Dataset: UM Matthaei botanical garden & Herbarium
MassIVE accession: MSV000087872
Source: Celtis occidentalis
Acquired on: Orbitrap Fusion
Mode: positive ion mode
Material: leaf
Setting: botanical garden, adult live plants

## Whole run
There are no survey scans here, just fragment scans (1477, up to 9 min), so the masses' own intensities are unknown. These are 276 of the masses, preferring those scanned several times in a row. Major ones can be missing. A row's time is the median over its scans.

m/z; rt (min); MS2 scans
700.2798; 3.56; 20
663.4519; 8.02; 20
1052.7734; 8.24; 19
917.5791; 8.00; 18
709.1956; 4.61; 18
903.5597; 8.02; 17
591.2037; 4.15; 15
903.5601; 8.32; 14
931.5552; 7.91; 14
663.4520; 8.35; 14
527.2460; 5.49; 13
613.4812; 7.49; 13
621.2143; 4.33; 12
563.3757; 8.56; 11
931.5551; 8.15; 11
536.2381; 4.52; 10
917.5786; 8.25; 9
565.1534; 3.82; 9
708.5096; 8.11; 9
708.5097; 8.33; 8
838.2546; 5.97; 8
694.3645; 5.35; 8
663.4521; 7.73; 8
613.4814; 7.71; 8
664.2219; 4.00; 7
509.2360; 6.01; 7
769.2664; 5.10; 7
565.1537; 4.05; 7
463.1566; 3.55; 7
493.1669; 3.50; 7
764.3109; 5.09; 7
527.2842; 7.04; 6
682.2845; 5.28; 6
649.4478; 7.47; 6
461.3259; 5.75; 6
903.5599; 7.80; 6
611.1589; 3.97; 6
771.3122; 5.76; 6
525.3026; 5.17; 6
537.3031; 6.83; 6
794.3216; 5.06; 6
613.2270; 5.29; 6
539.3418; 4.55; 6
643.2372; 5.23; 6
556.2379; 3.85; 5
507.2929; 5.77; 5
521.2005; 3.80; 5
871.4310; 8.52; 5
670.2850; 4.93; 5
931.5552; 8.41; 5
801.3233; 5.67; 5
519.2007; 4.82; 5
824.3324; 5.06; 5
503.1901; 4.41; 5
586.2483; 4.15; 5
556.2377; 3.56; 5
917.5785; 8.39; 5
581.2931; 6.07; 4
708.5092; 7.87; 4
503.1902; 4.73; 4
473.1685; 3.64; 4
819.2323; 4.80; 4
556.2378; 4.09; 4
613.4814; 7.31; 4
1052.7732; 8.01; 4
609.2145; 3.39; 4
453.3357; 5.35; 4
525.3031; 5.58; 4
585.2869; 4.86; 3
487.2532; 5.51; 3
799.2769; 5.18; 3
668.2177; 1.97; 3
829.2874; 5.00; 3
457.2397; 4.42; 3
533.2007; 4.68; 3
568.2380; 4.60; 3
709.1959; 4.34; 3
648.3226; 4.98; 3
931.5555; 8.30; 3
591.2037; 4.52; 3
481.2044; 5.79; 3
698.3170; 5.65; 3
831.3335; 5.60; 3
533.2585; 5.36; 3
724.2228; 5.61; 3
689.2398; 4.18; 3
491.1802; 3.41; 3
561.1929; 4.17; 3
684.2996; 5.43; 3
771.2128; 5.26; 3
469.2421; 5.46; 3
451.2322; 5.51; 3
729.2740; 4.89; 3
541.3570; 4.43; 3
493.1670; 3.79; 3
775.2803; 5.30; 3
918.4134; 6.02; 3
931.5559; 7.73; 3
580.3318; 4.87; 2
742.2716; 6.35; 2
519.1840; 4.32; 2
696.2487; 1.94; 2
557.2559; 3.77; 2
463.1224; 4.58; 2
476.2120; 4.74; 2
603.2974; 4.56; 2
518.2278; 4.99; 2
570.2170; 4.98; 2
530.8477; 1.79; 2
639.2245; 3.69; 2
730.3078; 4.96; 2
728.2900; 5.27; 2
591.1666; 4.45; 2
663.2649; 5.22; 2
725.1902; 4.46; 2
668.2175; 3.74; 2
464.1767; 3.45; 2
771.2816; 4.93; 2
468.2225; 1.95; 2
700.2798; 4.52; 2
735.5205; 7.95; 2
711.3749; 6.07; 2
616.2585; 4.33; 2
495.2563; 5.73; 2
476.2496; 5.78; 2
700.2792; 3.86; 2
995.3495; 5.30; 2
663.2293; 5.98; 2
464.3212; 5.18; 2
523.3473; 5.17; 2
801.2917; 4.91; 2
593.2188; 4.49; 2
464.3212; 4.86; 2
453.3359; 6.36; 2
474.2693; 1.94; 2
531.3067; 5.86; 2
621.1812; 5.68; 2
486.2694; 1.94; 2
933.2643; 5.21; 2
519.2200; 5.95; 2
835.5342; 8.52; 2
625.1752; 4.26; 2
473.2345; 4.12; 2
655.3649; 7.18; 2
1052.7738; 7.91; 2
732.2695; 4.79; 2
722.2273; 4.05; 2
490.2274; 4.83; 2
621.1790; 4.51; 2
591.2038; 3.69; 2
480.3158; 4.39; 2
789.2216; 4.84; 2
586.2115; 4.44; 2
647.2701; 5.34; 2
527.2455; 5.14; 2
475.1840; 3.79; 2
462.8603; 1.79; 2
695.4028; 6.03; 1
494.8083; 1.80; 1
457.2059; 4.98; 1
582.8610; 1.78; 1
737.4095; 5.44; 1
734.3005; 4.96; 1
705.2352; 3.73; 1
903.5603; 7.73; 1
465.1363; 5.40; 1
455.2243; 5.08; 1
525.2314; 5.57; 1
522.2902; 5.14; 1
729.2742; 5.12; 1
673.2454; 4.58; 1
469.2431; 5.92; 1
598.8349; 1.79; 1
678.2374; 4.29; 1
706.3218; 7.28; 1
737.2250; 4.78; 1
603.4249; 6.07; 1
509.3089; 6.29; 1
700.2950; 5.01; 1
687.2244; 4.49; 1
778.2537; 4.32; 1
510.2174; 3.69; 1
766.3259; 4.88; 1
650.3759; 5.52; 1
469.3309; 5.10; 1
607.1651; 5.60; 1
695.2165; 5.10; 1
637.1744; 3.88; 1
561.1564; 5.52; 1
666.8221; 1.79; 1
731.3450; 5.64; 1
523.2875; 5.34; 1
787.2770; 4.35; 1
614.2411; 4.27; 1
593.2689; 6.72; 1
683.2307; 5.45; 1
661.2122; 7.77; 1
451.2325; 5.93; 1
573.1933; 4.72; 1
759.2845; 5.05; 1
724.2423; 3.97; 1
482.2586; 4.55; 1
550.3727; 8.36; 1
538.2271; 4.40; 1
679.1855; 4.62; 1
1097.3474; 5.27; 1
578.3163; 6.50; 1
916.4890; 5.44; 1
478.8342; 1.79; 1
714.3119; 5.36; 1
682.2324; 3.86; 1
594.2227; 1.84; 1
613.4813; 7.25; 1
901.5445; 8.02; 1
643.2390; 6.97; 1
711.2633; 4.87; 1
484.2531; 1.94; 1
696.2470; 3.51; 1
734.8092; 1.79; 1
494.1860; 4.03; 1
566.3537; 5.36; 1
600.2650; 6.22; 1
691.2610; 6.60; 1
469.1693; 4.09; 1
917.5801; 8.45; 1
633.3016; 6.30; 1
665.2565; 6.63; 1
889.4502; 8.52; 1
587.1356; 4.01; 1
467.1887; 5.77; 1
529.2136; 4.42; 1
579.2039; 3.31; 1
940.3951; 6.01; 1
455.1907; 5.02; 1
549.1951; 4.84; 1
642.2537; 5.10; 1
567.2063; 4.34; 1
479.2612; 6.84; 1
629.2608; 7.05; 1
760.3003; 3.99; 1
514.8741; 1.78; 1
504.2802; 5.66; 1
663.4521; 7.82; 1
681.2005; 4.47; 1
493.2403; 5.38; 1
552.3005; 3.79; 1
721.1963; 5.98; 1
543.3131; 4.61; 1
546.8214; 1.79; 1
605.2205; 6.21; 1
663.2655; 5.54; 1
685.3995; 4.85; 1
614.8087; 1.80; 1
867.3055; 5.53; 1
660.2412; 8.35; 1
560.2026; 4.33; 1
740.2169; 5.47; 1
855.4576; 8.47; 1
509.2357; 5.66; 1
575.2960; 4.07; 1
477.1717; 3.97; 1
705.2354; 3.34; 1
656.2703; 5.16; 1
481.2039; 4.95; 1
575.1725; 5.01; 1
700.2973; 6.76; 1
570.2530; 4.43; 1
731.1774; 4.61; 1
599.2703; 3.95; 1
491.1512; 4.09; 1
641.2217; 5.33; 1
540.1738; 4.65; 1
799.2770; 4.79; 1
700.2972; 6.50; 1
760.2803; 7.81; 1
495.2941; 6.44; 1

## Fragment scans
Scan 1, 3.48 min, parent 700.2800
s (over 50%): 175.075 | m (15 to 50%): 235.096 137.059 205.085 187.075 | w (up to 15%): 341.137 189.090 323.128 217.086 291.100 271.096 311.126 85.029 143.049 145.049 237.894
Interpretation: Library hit: Pinoresinol diglucoside; C32H42O16; [M+NH4]+; COc1cc(C2OCC3C(c4ccc(OC5OC(CO)C(O)C(O)C5O)c(OC)c4)OCC23)ccc1OC1OC(CO)C(O)C(O)C1O. Regioisomers cannot be ruled out by MS2. (Lignans, neolignans and related compounds / Lignan glycosides).
Assigned peaks: 341.137 C20H21O5+; 323.128 C20H19O4+; 271.096 C16H15O4+; 235.096 C13H15O4+; 217.086 C13H13O3+; 205.085 C12H13O3+; 189.090 C12H13O2+; 187.075 C12H11O2+; 175.075 C11H11O2+; 143.049 C10H7O+; 137.059 C8H9O2+; 85.029 C4H5O2+

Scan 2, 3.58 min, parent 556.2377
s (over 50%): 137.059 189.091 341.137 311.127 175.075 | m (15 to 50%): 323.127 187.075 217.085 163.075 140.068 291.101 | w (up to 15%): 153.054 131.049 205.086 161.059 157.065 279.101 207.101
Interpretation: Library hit: COc1cc(C(O)C2COC(c3ccc(OC4OC(CO)C(O)C(O)C4O)c(OC)c3)C2CO)ccc1O; C26H34O12; [M+NH4]+. Stereochemistry is not determined. Belongs to Lignan glycosides.
Assigned peaks: 291.101 C19H15O3+; 279.101 C18H15O3+; 217.085 C13H13O3+; 205.086 C12H13O3+; 189.091 C12H13O2+; 187.075 C12H11O2+; 175.075 C11H11O2+; 163.075 C10H11O2+; 157.065 C11H9O+; 153.054 C8H9O3+; 137.059 C8H9O2+

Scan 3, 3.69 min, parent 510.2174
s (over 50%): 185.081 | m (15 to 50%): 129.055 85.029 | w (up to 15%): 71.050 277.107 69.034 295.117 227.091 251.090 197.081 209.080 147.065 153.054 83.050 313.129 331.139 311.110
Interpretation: Tentatively COc1cc(OC2OC(CO)C(O)C(O)C2OC2OC(C)C(O)C(O)C2O)cc(OC)c1OC or a related isomer (C21H32O13, [M+NH4]+). Estimated probability 0.52.
Assigned peaks: 277.107 C15H17O5+; 251.090 C13H15O5+; 227.091 C11H15O5+; 197.081 C10H13O4+; 185.081 C9H13O4+; 129.055 C6H9O3+; 85.029 C4H5O2+; 71.050 C4H7O+; 69.034 C4H5O+

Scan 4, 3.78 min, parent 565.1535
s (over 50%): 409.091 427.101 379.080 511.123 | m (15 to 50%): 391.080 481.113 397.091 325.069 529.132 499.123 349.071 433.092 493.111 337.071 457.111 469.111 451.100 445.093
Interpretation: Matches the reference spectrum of Isoschaftoside. Formula C26H28O14, ion [M+H]+, structure c1(O)c(C2OCC(O)C(O)C2O)c(O)c(C2OC(CO)C(O)C(O)C2O)c2oc(-c3ccc(O)cc3)cc(=O)c12.
Assigned peaks: 511.123 C26H23O11+ loss of 3 H2O; 499.123 C25H23O11+; 493.111 C26H21O10+; 481.113 C25H21O10+; 469.111 C24H21O10+; 457.111 C23H21O10+; 451.100 C24H19O9+; 445.093 C25H17O8+; 433.092 C24H17O8+; 427.101 C22H19O9+; 397.091 C21H17O8+; 337.071 C19H13O6+; 325.069 C18H13O6+

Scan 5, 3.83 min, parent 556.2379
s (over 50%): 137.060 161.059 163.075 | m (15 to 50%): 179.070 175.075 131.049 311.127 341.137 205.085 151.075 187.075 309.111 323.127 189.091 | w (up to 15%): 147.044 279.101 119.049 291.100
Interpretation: Tentatively COc1cc(C(OC2OC(CO)C(O)C(O)C2O)C(CO)Oc2ccc(C=CCO)cc2OC)ccc1O or a related isomer (C26H34O12, [M+NH4]+). Estimated probability 0.53.
Assigned peaks: 291.100 C19H15O3+; 279.101 C18H15O3+; 205.085 C12H13O3+; 189.091 C12H13O2+; 187.075 C12H11O2+; 179.070 C10H11O3+; 175.075 C11H11O2+; 163.075 C10H11O2+; 161.059 C10H9O2+; 151.075 C9H11O2+; 147.044 C9H7O2+; 137.060 C8H9O2+; 131.049 C9H7O+; 119.049 C8H7O+

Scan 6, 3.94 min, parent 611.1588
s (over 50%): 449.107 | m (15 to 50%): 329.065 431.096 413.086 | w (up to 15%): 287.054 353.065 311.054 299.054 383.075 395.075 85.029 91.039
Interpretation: [M+H]+ of C27H30O16; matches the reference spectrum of O=c1cc(-c2ccc(O)c(O)c2)oc2c(C3OC(CO)C(O)C(O)C3OC3OC(CO)C(O)C(O)C3O)c(O)cc(O)c12. A positional isomer or stereoisomer could give the same spectrum. Compound class: Phenylpropanoids and polyketides > Flavonoids.
Assigned peaks: 449.107 C21H21O11+; 431.096 C21H19O10+; 413.086 C21H17O9+; 383.075 C20H15O8+; 353.065 C19H13O7+; 329.065 C17H13O7+; 311.054 C17H11O6+; 299.054 C16H11O6+; 287.054 C15H11O6+; 91.039 C3H7O3+; 85.029 C4H5O2+

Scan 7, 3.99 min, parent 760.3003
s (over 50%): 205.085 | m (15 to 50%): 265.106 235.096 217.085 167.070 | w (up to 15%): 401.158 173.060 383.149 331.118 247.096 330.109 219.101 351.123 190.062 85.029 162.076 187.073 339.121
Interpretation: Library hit: Eleutheroside E; C34H46O18; [M+NH4]+; COc1cc(C2OCC3C(c4cc(OC)c(OC5OC(CO)C(O)C(O)C5O)c(OC)c4)OCC23)cc(OC)c1OC1OC(CO)C(O)C(O)C1O. Stereochemistry is not determined. (Lignans, neolignans and related compounds / Lignan glycosides).
Assigned peaks: 383.149 C22H23O6+; 351.123 C21H19O5+; 331.118 C18H19O6+; 265.106 C14H17O5+; 247.096 C14H15O4+; 235.096 C13H15O4+; 219.101 C13H15O3+; 217.085 C13H13O3+; 205.085 C12H13O3+; 173.060 C11H9O2+; 167.070 C9H11O3+

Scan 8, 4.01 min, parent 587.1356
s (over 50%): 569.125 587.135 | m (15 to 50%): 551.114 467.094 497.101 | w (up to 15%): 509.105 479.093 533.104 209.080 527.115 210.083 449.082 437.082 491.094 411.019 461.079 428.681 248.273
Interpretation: Tentatively Schaftoside, O=c1cc(-c2ccc(O)cc2)oc2c(C3OCC(O)C(O)C3O)c(O)c(C3OC(CO)C(O)C(O)C3O)c(O)c12 (C26H28O14, [M+Na]+). Estimated probability 0.61.
Assigned peaks: 587.135 C26H28NaO14+ (precursor); 569.125 C26H26NaO13+ loss of H2O; 527.115 C24H24NaO12+ loss of C2H4O2; 509.105 C24H22NaO11+ loss of C2H6O3; 479.093 C23H20NaO10+; 467.094 C22H20NaO10+; 209.080 C9H14NaO4+
Possible structures for C26H28O14 [M+Na]+ (probability): Schaftoside, O=c1cc(-c2ccc(O)cc2)oc2c(C3OCC(O)C(O)C3O)c(O)c(C3OC(CO)C(O)C(O)C3O)c(O)c12: 61%; Isoschaftoside, O=c1cc(-c2ccc(O)cc2)oc2c(C3OC(CO)C(O)C(O)C3O)c(O)c(C3OCC(O)C(O)C3O)c(O)c12: 11%; COc1ccc(-c2cc(=O)c3c(O)c(C4OCC(O)C(O)C4O)c(O)c(C4OCC(O)C(O)C4O)c3o2)cc1O: 3%; none of these: 25%

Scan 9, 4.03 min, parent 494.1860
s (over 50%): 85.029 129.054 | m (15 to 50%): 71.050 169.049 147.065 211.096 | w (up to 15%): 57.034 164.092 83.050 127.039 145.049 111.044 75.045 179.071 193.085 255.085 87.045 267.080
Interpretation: Tentatively COc1cc(C(=O)O)ccc1OC1OC(CO)C(O)C(O)C1OC1OC(C)C(O)C(O)C1O or a related isomer (C20H28O13, [M+NH4]+). Estimated probability 0.52. Class: Tannins.
Assigned peaks: 211.096 C11H15O4+; 169.049 C8H9O4+; 164.092 C6H14NO4+; 147.065 C6H11O4+; 129.054 C6H9O3+; 127.039 C6H7O3+; 85.029 C4H5O2+; 83.050 C5H7O+; 71.050 C4H7O+; 57.034 C3H5O+

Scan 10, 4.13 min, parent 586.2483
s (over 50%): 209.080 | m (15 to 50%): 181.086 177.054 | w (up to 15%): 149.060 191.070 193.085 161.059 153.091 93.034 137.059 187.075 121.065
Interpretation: Tentatively Citrusin B, COc1cc(C(O)C(CO)Oc2c(OC)cc(C=CCO)cc2OC)ccc1OC1OC(CO)C(O)C(O)C1O or a related isomer (C27H36O13, [M+NH4]+). Estimated probability 0.52.
Assigned peaks: 209.080 C11H13O4+; 193.085 C11H13O3+; 191.070 C11H11O3+; 181.086 C10H13O3+; 177.054 C10H9O3+; 161.059 C10H9O2+; 153.091 C9H13O2+; 149.060 C9H9O2+
Possible structures for C27H36O13 [M+NH4]+ (probability): Citrusin B, COc1cc(C(O)C(CO)Oc2c(OC)cc(C=CCO)cc2OC)ccc1OC1OC(CO)C(O)C(O)C1O: 30%; Guaiacylglycerol beta-sinapyl ether 7-O-glucoside, COc1cc(C(OC2OC(CO)C(O)C(O)C2O)C(CO)Oc2c(OC)cc(C=CCO)cc2OC)ccc1O: 11%; COc1cc(C(O)C(CO)Oc2c(OC)cc(C=CCOC3OC(CO)C(O)C(O)C3O)cc2OC)ccc1O: 3%; none of these: 56%

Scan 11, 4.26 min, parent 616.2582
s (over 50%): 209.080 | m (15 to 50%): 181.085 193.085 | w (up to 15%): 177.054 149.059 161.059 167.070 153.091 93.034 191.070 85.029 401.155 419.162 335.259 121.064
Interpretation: Tentatively COc1cc(C=CCO)cc(OC)c1OC(CO)C(O)c1cc(OC)c(OC2OC(CO)C(O)C(O)C2O)c(OC)c1 or a related isomer (C28H38O14, [M+NH4]+). Estimated probability 0.52. Class: Lignan glycosides.
Assigned peaks: 209.080 C11H13O4+; 193.085 C11H13O3+; 181.085 C10H13O3+; 177.054 C10H9O3+; 167.070 C9H11O3+; 161.059 C10H9O2+; 153.091 C9H13O2+; 149.059 C9H9O2+; 93.034 C6H5O+
Possible structures for C28H38O14 [M+NH4]+ (probability): COc1cc(C=CCO)cc(OC)c1OC(CO)C(O)c1cc(OC)c(OC2OC(CO)C(O)C(O)C2O)c(OC)c1: 11%; COc1cc(C(O)C(COC2OC(CO)C(O)C(O)C2O)Oc2c(OC)cc(C=CCO)cc2OC)cc(OC)c1O: 9%; COc1cc(C(O)C(CO)Oc2c(OC)cc(C=CCOC3OC(CO)C(O)C(O)C3O)cc2OC)cc(OC)c1O: 4%; COc1cc(C(O)C(COC2C(O)OC(CO)C(O)C2O)Oc2c(OC)cc(C=CCO)cc2OC)cc(OC)c1O: 3%; none of these: 73%

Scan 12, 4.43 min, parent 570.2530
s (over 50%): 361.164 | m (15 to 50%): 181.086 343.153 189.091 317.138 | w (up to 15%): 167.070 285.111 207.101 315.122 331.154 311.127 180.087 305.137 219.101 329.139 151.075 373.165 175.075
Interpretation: Tentatively COc1cc(C2Oc3c(OC)cc(CCCO)cc3C2COC2OC(CO)C(O)C(O)C2O)cc(OC)c1O or a related isomer (C27H36O12, [M+NH4]+). Estimated probability 0.52. Class: 2-arylbenzofuran flavonoids.
Assigned peaks: 361.164 C20H25O6+; 343.153 C20H23O5+; 331.154 C19H23O5+; 317.138 C18H21O5+; 315.122 C18H19O5+; 285.111 C17H17O4+; 207.101 C12H15O3+; 189.091 C12H13O2+; 181.086 C10H13O3+; 167.070 C9H11O3+

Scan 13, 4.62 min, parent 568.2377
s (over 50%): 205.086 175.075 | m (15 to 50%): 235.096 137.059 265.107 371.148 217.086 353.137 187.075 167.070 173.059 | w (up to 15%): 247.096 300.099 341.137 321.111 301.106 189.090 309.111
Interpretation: Tentatively Isoeucommin A, COc1cc(C2OCC3C(c4cc(OC)c(O)c(OC)c4)OCC23)ccc1OC1OC(CO)C(O)C(O)C1O or a related isomer (C27H34O12, [M+NH4]+). Estimated probability 0.52. Class: Lignan glycosides.
Assigned peaks: 371.148 C21H23O6+; 341.137 C20H21O5+; 309.111 C19H17O4+; 301.106 C17H17O5+; 265.107 C14H17O5+; 247.096 C14H15O4+; 235.096 C13H15O4+; 217.086 C13H13O3+; 205.086 C12H13O3+; 189.090 C12H13O2+; 187.075 C12H11O2+; 175.075 C11H11O2+; 173.059 C11H9O2+; 167.070 C9H11O3+; 137.059 C8H9O2+
Possible structures for C27H34O12 [M+NH4]+ (probability): Isoeucommin A, COc1cc(C2OCC3C(c4cc(OC)c(O)c(OC)c4)OCC23)ccc1OC1OC(CO)C(O)C(O)C1O: 26%; Eucommin A, COc1cc(C2OCC3C(c4cc(OC)c(OC5OC(CO)C(O)C(O)C5O)c(OC)c4)OCC23)ccc1O: 11%; none of these: 63%

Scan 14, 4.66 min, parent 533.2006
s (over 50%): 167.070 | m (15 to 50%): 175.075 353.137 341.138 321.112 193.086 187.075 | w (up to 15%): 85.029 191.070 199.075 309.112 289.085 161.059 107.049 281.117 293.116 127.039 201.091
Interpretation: Appears at about the same time as scan 13, and together they fit one molecule, C27H34O12, as [M+NH4]+ there and [M+H-H2O]+ here. Without that clue: Tentatively COc1cc(C2Oc3c(OC)cc(C=CCO)cc3C2COC2OC(CO)C(O)C(O)C2O)cc(OC)c1O or a related isomer (C27H34O12, [M+H-H2O]+). Estimated probability 0.52. Class: 2-arylbenzofuran flavonoids.
Assigned peaks: 353.137 C21H21O5+; 341.138 C20H21O5+; 321.112 C20H17O4+; 309.112 C19H17O4+; 293.116 C19H17O3+; 289.085 C19H13O3+; 281.117 C18H17O3+; 201.091 C13H13O2+; 199.075 C13H11O2+; 193.086 C11H13O3+; 191.070 C11H11O3+; 187.075 C12H11O2+; 175.075 C11H11O2+; 167.070 C9H11O3+; 161.059 C10H9O2+; 127.039 C6H7O3+; 107.049 C7H7O+; 85.029 C4H5O2+

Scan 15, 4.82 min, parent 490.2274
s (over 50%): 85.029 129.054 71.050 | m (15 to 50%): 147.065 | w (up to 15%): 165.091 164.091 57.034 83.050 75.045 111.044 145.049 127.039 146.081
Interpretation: Tentatively Eugenol rutinoside, C=CCc1ccc(OC2OC(COC3OC(C)C(O)C(O)C3O)C(O)C(O)C2O)c(OC)c1 or a related isomer (C22H32O11, [M+NH4]+). Estimated probability 0.52.
Assigned peaks: 165.091 C10H13O2+; 164.091 C6H14NO4+; 147.065 C6H11O4+; 145.049 C6H9O4+; 129.054 C6H9O3+; 111.044 C6H7O2+; 85.029 C4H5O2+; 83.050 C5H7O+; 75.045 C3H7O2+; 71.050 C4H7O+; 57.034 C3H5O+
Possible structures for C22H32O11 [M+NH4]+ (probability): Eugenol rutinoside, C=CCc1ccc(OC2OC(COC3OC(C)C(O)C(O)C3O)C(O)C(O)C2O)c(OC)c1: 35%; none of these: 65%

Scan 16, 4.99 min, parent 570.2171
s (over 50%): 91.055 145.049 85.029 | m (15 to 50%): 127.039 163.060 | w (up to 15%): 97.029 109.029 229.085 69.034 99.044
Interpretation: Tentatively O=C(OCc1ccccc1)c1ccccc1OC1OC(COC2OC(CO)C(O)C(O)C2O)C(O)C(O)C1O or a related isomer (C26H32O13, [M+NH4]+). Estimated probability 0.52.
Assigned peaks: 163.060 C6H11O5+; 145.049 C6H9O4+; 127.039 C6H7O3+; 97.029 C5H5O2+; 91.055 C7H7+; 85.029 C4H5O2+
Possible structures for C26H32O13 [M+NH4]+ (probability): O=C(OCc1ccccc1)c1ccccc1OC1OC(COC2OC(CO)C(O)C(O)C2O)C(O)C(O)C1O: 18%; none of these: 82%

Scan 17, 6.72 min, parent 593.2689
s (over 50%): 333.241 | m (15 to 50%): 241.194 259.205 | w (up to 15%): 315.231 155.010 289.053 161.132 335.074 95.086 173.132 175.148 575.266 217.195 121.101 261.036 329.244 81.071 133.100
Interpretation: Likely the lipid LPI 18:4 (C27H45O12P, [M+H]+). Estimated probability 0.81.
Assigned peaks: 335.074 C9H20O11P+; 333.241 C21H33O3+; 315.231 C21H31O2+; 261.036 C6H14O9P+; 259.205 C18H27O+; 241.194 C18H25+; 217.195 C16H25+; 175.148 C13H19+; 173.132 C13H17+; 161.132 C12H17+; 155.010 C3H8O5P+; 121.101 C9H13+; 95.086 C7H11+; 81.071 C6H9+

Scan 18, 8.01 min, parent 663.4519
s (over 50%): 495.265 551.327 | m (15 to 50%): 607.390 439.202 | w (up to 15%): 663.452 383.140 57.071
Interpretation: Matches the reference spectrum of Tris(2,4-di-tert-butylphenyl)phosphate. Formula C42H63O4P, ion [M+H]+, structure CC(C)(C)c1ccc(OP(=O)(Oc2ccc(C(C)(C)C)cc2C(C)(C)C)Oc2ccc(C(C)(C)C)cc2C(C)(C)C)c(C(C)(C)C)c1.
Assigned peaks: 663.452 C42H64O4P+ (precursor); 607.390 C38H56O4P+ loss of C4H8; 551.327 C34H48O4P+; 495.265 C30H40O4P+; 439.202 C26H32O4P+; 383.140 C22H24O4P+

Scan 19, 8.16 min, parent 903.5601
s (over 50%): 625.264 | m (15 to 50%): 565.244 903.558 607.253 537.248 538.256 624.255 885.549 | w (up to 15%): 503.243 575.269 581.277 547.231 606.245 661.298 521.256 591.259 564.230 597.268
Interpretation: Tentatively C=Cc1c(C)c2cc3nc(c4c5nc(cc6[nH]c(cc1[nH]2)c(C)c6CC)C(C)=C5C(=O)OC4(O)C(=O)OC)C(CCC(=O)OCC=C(C)CCCC(C)CCCC(C)CCCC(C)C)C3C or a related isomer (C55H74N4O7, [M+H]+). Estimated probability 0.62. Class: Tetrapyrroles and derivatives.
Assigned peaks: 903.558 C55H75N4O7+ (precursor); 885.549 C55H73N4O6+ loss of H2O; 625.264 C35H37N4O7+; 607.253 C35H35N4O6+; 591.259 C35H35N4O5+; 581.277 C34H37N4O5+; 575.269 C37H37NO5+•; 565.244 C33H33N4O5+; 538.256 C29H36N3O7+

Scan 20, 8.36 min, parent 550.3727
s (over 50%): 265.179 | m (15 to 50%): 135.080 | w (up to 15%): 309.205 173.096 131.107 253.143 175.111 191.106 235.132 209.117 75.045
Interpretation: Tentatively CCCCOCCOCC(O)COc1ccc(C(C)(C)c2ccc(OCC(O)COCCCC)cc2)cc1 (C31H48O7, [M+NH4]+). Estimated probability 0.65. Class: Benzene and substituted derivatives.
Assigned peaks: 309.205 C18H29O4+; 265.179 C16H25O3+; 253.143 C14H21O4+; 173.096 C12H13O+; 135.080 C9H11O+; 131.107 C7H15O2+
Possible structures for C31H48O7 [M+NH4]+ (probability): CCCCOCCOCC(O)COc1ccc(C(C)(C)c2ccc(OCC(O)COCCCC)cc2)cc1: 65%; CC(C)COCCOCC(O)COc1ccc(C(C)(C)c2ccc(OCC(O)COCC(C)C)cc2)cc1 (in silico): 3%; none of these: 32%

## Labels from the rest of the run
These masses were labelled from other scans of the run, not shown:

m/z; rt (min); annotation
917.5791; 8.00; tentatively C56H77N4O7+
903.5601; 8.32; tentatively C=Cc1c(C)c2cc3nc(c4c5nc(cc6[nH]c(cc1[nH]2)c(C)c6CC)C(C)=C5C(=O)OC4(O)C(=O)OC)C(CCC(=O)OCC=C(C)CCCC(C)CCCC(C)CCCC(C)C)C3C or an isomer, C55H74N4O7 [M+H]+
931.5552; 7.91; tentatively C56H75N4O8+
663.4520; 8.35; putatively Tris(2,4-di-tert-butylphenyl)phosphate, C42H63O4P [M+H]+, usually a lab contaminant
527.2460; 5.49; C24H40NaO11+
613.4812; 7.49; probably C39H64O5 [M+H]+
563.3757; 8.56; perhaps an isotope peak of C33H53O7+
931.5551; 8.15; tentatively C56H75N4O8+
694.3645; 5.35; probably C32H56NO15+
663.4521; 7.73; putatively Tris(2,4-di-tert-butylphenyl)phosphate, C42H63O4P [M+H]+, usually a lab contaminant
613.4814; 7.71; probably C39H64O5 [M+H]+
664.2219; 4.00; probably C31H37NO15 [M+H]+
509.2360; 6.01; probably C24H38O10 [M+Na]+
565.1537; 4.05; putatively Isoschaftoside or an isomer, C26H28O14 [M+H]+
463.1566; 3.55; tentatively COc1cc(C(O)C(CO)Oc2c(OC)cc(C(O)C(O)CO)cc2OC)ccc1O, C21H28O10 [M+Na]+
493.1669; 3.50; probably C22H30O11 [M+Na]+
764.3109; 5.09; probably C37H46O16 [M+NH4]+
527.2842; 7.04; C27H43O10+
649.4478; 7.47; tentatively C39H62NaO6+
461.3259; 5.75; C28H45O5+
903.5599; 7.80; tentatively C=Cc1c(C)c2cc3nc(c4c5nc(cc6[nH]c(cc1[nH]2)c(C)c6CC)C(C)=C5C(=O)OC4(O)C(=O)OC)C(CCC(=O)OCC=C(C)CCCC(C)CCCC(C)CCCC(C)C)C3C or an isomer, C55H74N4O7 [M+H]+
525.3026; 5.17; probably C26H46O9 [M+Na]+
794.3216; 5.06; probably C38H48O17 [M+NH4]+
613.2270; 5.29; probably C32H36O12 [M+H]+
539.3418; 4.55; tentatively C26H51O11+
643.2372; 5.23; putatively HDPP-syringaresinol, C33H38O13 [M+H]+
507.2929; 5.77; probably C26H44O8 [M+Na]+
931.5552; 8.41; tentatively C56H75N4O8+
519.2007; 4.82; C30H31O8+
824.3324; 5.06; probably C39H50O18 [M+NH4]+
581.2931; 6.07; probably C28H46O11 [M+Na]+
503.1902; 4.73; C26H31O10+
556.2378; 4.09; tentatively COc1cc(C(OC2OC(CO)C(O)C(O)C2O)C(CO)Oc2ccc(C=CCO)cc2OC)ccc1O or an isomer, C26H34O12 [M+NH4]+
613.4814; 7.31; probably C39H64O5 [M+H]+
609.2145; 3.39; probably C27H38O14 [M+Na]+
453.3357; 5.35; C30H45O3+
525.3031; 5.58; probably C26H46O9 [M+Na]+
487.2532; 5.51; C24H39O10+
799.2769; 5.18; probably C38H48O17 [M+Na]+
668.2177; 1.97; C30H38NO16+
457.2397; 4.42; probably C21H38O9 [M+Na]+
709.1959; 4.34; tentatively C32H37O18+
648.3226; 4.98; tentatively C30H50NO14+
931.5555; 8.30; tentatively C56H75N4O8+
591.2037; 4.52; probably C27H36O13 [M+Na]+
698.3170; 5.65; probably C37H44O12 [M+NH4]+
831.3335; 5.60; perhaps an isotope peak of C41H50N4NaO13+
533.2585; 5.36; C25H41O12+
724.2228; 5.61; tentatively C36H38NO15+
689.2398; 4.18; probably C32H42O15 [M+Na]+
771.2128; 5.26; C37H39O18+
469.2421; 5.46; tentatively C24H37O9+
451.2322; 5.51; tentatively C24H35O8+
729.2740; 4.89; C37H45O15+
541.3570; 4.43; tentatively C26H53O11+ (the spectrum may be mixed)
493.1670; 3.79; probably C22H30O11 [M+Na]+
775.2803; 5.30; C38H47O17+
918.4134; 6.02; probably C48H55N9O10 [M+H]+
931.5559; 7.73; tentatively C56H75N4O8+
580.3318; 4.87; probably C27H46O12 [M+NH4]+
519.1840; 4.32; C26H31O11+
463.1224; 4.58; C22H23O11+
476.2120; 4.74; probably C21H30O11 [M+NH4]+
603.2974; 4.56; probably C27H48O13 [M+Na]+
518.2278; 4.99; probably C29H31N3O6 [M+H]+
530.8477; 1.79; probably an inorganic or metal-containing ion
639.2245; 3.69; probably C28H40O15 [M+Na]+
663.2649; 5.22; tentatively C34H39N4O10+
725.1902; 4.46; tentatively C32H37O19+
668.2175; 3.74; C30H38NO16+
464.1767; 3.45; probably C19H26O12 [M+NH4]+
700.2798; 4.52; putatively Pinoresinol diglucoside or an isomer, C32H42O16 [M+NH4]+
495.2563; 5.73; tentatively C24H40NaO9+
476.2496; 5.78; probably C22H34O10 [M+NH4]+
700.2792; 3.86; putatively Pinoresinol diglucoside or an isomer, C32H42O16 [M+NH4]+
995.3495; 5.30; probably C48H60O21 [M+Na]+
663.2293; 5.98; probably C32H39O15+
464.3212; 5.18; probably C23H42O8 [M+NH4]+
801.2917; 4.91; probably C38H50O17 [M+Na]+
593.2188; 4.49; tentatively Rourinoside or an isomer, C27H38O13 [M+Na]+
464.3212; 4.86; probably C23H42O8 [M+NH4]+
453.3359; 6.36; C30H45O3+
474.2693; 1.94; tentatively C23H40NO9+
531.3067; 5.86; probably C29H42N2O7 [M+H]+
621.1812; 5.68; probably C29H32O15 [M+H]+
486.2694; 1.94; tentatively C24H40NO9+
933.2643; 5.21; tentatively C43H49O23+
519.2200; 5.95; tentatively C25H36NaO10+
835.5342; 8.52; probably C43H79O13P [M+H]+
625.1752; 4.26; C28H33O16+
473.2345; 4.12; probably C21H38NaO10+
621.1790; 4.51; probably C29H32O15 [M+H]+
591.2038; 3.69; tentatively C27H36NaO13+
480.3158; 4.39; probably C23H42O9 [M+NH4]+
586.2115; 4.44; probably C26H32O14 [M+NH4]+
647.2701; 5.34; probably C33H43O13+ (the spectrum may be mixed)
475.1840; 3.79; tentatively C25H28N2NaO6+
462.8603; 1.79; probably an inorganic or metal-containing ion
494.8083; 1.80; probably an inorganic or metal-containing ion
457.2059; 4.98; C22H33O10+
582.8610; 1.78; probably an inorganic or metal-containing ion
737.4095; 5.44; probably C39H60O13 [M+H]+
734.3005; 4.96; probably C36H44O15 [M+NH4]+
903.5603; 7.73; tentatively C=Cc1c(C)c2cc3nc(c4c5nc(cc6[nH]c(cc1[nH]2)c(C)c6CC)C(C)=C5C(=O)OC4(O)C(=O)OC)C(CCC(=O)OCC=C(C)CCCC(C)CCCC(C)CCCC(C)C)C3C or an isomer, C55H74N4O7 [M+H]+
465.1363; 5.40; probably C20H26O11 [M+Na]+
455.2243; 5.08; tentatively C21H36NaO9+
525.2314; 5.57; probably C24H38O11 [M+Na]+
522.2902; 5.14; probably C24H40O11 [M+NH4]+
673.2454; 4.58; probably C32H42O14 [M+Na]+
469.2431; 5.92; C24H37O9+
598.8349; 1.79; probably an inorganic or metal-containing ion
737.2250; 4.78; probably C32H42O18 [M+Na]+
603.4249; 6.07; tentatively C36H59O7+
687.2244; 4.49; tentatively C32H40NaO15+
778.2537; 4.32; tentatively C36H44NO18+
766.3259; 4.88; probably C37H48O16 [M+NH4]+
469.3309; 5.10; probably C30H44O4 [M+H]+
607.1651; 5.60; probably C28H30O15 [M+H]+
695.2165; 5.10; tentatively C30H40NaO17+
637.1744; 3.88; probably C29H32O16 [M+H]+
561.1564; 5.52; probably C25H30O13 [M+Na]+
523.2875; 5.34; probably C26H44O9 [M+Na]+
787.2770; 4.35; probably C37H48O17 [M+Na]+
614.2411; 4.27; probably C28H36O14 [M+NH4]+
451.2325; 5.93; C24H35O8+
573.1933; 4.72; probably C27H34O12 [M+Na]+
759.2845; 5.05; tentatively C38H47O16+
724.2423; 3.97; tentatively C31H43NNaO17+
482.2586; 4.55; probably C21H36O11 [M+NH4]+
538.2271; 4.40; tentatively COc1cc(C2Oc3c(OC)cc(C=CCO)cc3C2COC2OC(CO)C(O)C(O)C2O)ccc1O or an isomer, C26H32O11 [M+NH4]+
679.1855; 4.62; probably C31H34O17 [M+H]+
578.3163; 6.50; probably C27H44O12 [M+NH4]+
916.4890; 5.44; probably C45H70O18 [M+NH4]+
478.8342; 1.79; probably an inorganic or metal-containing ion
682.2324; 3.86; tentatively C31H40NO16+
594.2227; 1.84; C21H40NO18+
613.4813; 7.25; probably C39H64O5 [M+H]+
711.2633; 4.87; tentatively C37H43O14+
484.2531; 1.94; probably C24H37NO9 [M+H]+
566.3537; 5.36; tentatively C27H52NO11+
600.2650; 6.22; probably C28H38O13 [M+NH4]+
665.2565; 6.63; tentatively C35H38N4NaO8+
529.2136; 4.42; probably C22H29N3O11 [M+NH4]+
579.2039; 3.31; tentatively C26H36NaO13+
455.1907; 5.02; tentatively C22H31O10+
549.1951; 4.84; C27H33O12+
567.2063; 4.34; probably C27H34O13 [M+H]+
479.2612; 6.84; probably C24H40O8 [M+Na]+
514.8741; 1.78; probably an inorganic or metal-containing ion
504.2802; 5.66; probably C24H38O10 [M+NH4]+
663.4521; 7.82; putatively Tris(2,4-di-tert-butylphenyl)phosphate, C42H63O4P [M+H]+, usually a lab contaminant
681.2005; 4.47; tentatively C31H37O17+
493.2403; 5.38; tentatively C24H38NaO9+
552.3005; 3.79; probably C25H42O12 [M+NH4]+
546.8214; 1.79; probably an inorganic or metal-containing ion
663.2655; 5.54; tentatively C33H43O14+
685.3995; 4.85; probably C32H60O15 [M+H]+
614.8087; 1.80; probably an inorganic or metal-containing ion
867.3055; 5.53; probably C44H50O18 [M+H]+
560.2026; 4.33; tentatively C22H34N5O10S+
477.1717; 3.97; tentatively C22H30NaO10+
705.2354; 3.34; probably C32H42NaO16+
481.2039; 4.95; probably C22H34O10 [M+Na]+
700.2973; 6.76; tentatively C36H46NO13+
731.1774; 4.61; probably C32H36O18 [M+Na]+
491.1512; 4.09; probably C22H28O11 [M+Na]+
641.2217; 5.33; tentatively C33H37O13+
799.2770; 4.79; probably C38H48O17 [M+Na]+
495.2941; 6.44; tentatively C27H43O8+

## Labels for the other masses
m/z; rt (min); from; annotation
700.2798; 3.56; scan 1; putatively Pinoresinol diglucoside or an isomer, C32H42O16 [M+NH4]+
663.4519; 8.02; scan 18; putatively Tris(2,4-di-tert-butylphenyl)phosphate, C42H63O4P [M+H]+, usually a lab contaminant
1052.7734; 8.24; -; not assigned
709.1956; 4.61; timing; probably [M+H]+ of the molecule that gives 731.1774 (C32H36O18)
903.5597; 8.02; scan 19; tentatively C=Cc1c(C)c2cc3nc(c4c5nc(cc6[nH]c(cc1[nH]2)c(C)c6CC)C(C)=C5C(=O)OC4(O)C(=O)OC)C(CCC(=O)OCC=C(C)CCCC(C)CCCC(C)CCCC(C)C)C3C or an isomer, C55H74N4O7 [M+H]+
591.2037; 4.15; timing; probably [M+Na]+ of the molecule that gives 586.2483 (tentatively Citrusin B or an isomer)
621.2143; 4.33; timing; probably [M+Na]+ of the molecule that gives 616.2585 (C28H38O14)
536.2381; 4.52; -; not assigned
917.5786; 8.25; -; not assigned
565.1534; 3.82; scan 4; putatively Isoschaftoside, C26H28O14 [M+H]+
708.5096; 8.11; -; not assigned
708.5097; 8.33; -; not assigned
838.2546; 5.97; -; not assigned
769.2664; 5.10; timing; probably [M+Na]+ of the molecule that gives 764.3109 (C37H46O16)
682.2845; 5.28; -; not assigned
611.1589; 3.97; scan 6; putatively O=c1cc(-c2ccc(O)c(O)c2)oc2c(C3OC(CO)C(O)C(O)C3OC3OC(CO)C(O)C(O)C3O)c(O)cc(O)c12 or an isomer, C27H30O16 [M+H]+
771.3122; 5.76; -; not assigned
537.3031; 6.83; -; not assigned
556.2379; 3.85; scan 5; tentatively COc1cc(C(OC2OC(CO)C(O)C(O)C2O)C(CO)Oc2ccc(C=CCO)cc2OC)ccc1O or an isomer, C26H34O12 [M+NH4]+
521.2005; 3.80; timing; probably [M+H-H2O]+ of the molecule that gives 556.2379 (C26H34O12)
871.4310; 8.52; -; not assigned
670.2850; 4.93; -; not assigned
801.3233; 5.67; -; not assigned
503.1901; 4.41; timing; probably [M+H-H2O]+ of the molecule that gives 538.2271 (C26H32O11)
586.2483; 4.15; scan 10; tentatively Citrusin B or an isomer, C27H36O13 [M+NH4]+
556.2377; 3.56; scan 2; putatively COc1cc(C(O)C2COC(c3ccc(OC4OC(CO)C(O)C(O)C4O)c(OC)c3)C2CO)ccc1O or an isomer, C26H34O12 [M+NH4]+
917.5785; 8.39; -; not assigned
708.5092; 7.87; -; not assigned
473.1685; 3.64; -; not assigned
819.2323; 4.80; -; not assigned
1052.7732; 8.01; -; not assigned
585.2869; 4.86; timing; probably [M+Na]+ of the molecule that gives 580.3318 (C27H46O12)
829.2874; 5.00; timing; probably [M+Na]+ of the molecule that gives 824.3324 (C39H50O18)
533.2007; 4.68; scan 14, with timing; tentatively COc1cc(C2Oc3c(OC)cc(C=CCO)cc3C2COC2OC(CO)C(O)C(O)C2O)cc(OC)c1O or an isomer, C27H34O12 [M+H-H2O]+, though it may just be [M+H-H2O]+ of the molecule that gives 568.2380 (tentatively Isoeucommin A or an isomer)
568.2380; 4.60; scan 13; tentatively Isoeucommin A or an isomer, C27H34O12 [M+NH4]+
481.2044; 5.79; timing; probably [M+Na]+ of the molecule that gives 476.2496 (C22H34O10)
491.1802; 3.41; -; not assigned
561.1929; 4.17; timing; probably [M+Na]+ of the molecule that gives 556.2378 (C26H34O12)
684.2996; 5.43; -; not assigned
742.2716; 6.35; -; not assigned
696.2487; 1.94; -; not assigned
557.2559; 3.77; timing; probably [M+Na]+ of the molecule that gives 552.3005 (C25H42O12)
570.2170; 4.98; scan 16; tentatively O=C(OCc1ccccc1)c1ccccc1OC1OC(COC2OC(CO)C(O)C(O)C2O)C(O)C(O)C1O or an isomer, C26H32O13 [M+NH4]+
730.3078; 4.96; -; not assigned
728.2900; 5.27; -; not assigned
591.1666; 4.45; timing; probably [M+Na]+ of the molecule that gives 586.2115 (C26H32O14)
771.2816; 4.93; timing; probably [M+Na]+ of the molecule that gives 766.3259 (C37H48O16)
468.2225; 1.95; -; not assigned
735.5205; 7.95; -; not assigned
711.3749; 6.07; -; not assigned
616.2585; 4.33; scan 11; tentatively COc1cc(C=CCO)cc(OC)c1OC(CO)C(O)c1cc(OC)c(OC2OC(CO)C(O)C(O)C2O)c(OC)c1 or an isomer, C28H38O14 [M+NH4]+
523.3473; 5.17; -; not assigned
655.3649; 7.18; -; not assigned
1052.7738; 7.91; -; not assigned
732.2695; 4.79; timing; probably [M+NH4]+ of the molecule that gives 737.2250 (C32H42O18)
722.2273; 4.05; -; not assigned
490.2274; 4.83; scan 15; tentatively Eugenol rutinoside or an isomer, C22H32O11 [M+NH4]+
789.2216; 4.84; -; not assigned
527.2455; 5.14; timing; probably [M+Na]+ of the molecule that gives 522.2902 (C24H40O11)
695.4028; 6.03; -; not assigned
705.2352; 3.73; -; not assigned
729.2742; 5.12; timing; probably [M+H-H2O]+ of the molecule that gives 764.3109 (C37H46O16)
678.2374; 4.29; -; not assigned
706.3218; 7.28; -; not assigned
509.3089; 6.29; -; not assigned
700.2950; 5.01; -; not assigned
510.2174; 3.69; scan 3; tentatively COc1cc(OC2OC(CO)C(O)C(O)C2OC2OC(C)C(O)C(O)C2O)cc(OC)c1OC or an isomer, C21H32O13 [M+NH4]+
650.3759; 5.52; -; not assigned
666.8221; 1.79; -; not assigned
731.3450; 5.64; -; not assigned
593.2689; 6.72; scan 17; likely LPI 18:4, C27H45O12P [M+H]+
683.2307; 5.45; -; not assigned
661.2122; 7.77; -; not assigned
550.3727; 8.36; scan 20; tentatively CCCCOCCOCC(O)COc1ccc(C(C)(C)c2ccc(OCC(O)COCCCC)cc2)cc1, C31H48O7 [M+NH4]+, usually a lab contaminant
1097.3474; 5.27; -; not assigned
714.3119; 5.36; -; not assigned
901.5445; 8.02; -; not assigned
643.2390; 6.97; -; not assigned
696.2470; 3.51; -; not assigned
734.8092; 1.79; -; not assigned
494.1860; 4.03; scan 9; tentatively COc1cc(C(=O)O)ccc1OC1OC(CO)C(O)C(O)C1OC1OC(C)C(O)C(O)C1O or an isomer, C20H28O13 [M+NH4]+
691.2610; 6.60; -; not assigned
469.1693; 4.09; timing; probably [M+H]+ of the molecule that gives 491.1512 (C22H28O11)
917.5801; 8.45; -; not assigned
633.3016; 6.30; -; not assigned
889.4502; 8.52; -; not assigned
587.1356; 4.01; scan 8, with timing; tentatively Schaftoside, C26H28O14 [M+Na]+, though it may just be [M+Na]+ of the molecule that gives 565.1537 (putatively Isoschaftoside or an isomer)
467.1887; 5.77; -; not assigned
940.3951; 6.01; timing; probably [M+Na]+ of the molecule that gives 918.4134 (C48H55N9O10)
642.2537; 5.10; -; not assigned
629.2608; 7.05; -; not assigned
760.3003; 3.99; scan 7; putatively Eleutheroside E or an isomer, C34H46O18 [M+NH4]+
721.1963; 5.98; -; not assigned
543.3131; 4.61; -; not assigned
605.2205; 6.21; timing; probably [M+Na]+ of the molecule that gives 600.2650 (C28H38O13)
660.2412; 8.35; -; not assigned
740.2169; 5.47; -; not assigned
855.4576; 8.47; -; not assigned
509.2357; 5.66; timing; probably [M+Na]+ of the molecule that gives 504.2802 (C24H38O10)
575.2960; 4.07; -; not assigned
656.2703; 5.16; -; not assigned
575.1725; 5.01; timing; probably [M+Na]+ of the molecule that gives 570.2170 (C26H32O13)
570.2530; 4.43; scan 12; tentatively COc1cc(C2Oc3c(OC)cc(CCCO)cc3C2COC2OC(CO)C(O)C(O)C2O)cc(OC)c1O or an isomer, C27H36O12 [M+NH4]+
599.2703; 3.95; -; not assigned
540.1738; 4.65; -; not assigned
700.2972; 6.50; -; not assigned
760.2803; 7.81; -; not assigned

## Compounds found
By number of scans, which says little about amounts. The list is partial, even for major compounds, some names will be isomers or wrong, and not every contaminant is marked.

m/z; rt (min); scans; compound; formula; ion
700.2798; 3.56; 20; putatively Pinoresinol diglucoside or an isomer; C32H42O16; [M+NH4]+
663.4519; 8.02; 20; putatively Tris(2,4-di-tert-butylphenyl)phosphate, usually a lab contaminant; C42H63O4P; [M+H]+
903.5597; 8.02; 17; tentatively C=Cc1c(C)c2cc3nc(c4c5nc(cc6[nH]c(cc1[nH]2)c(C)c6CC)C(C)=C5C(=O)OC4(O)C(=O)OC)C(CCC(=O)OCC=C(C)CCCC(C)CCCC(C)CCCC(C)C)C3C or an isomer; C55H74N4O7; [M+H]+
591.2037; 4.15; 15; tentatively Citrusin B or an isomer; C27H36O13; probably [M+Na]+
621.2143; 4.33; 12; tentatively COc1cc(C=CCO)cc(OC)c1OC(CO)C(O)c1cc(OC)c(OC2OC(CO)C(O)C(O)C2O)c(OC)c1 or an isomer; C28H38O14; probably [M+Na]+
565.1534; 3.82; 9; putatively Isoschaftoside; C26H28O14; [M+H]+
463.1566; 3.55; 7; tentatively COc1cc(C(O)C(CO)Oc2c(OC)cc(C(O)C(O)CO)cc2OC)ccc1O; C21H28O10; [M+Na]+
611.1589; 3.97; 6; putatively O=c1cc(-c2ccc(O)c(O)c2)oc2c(C3OC(CO)C(O)C(O)C3OC3OC(CO)C(O)C(O)C3O)c(O)cc(O)c12 or an isomer; C27H30O16; [M+H]+
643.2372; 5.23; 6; putatively HDPP-syringaresinol; C33H38O13; [M+H]+
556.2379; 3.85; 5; tentatively COc1cc(C(OC2OC(CO)C(O)C(O)C2O)C(CO)Oc2ccc(C=CCO)cc2OC)ccc1O or an isomer; C26H34O12; [M+NH4]+
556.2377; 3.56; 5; putatively COc1cc(C(O)C2COC(c3ccc(OC4OC(CO)C(O)C(O)C4O)c(OC)c3)C2CO)ccc1O or an isomer; C26H34O12; [M+NH4]+
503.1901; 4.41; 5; tentatively COc1cc(C2Oc3c(OC)cc(C=CCO)cc3C2COC2OC(CO)C(O)C(O)C2O)ccc1O or an isomer; C26H32O11; probably [M+H-H2O]+
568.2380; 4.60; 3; tentatively Isoeucommin A or an isomer; C27H34O12; [M+NH4]+
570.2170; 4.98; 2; tentatively O=C(OCc1ccccc1)c1ccccc1OC1OC(COC2OC(CO)C(O)C(O)C2O)C(O)C(O)C1O or an isomer; C26H32O13; [M+NH4]+
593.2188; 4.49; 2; tentatively Rourinoside or an isomer; C27H38O13; [M+Na]+
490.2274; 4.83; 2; tentatively Eugenol rutinoside or an isomer; C22H32O11; [M+NH4]+
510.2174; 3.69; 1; tentatively COc1cc(OC2OC(CO)C(O)C(O)C2OC2OC(C)C(O)C(O)C2O)cc(OC)c1OC or an isomer; C21H32O13; [M+NH4]+
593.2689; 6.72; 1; likely LPI 18:4; C27H45O12P; [M+H]+
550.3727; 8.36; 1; tentatively CCCCOCCOCC(O)COc1ccc(C(C)(C)c2ccc(OCC(O)COCCCC)cc2)cc1, usually a lab contaminant; C31H48O7; [M+NH4]+
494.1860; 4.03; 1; tentatively COc1cc(C(=O)O)ccc1OC1OC(CO)C(O)C(O)C1OC1OC(C)C(O)C(O)C1O or an isomer; C20H28O13; [M+NH4]+
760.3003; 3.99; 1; putatively Eleutheroside E or an isomer; C34H46O18; [M+NH4]+
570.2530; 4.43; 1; tentatively COc1cc(C2Oc3c(OC)cc(CCCO)cc3C2COC2OC(CO)C(O)C(O)C2O)cc(OC)c1O or an isomer; C27H36O12; [M+NH4]+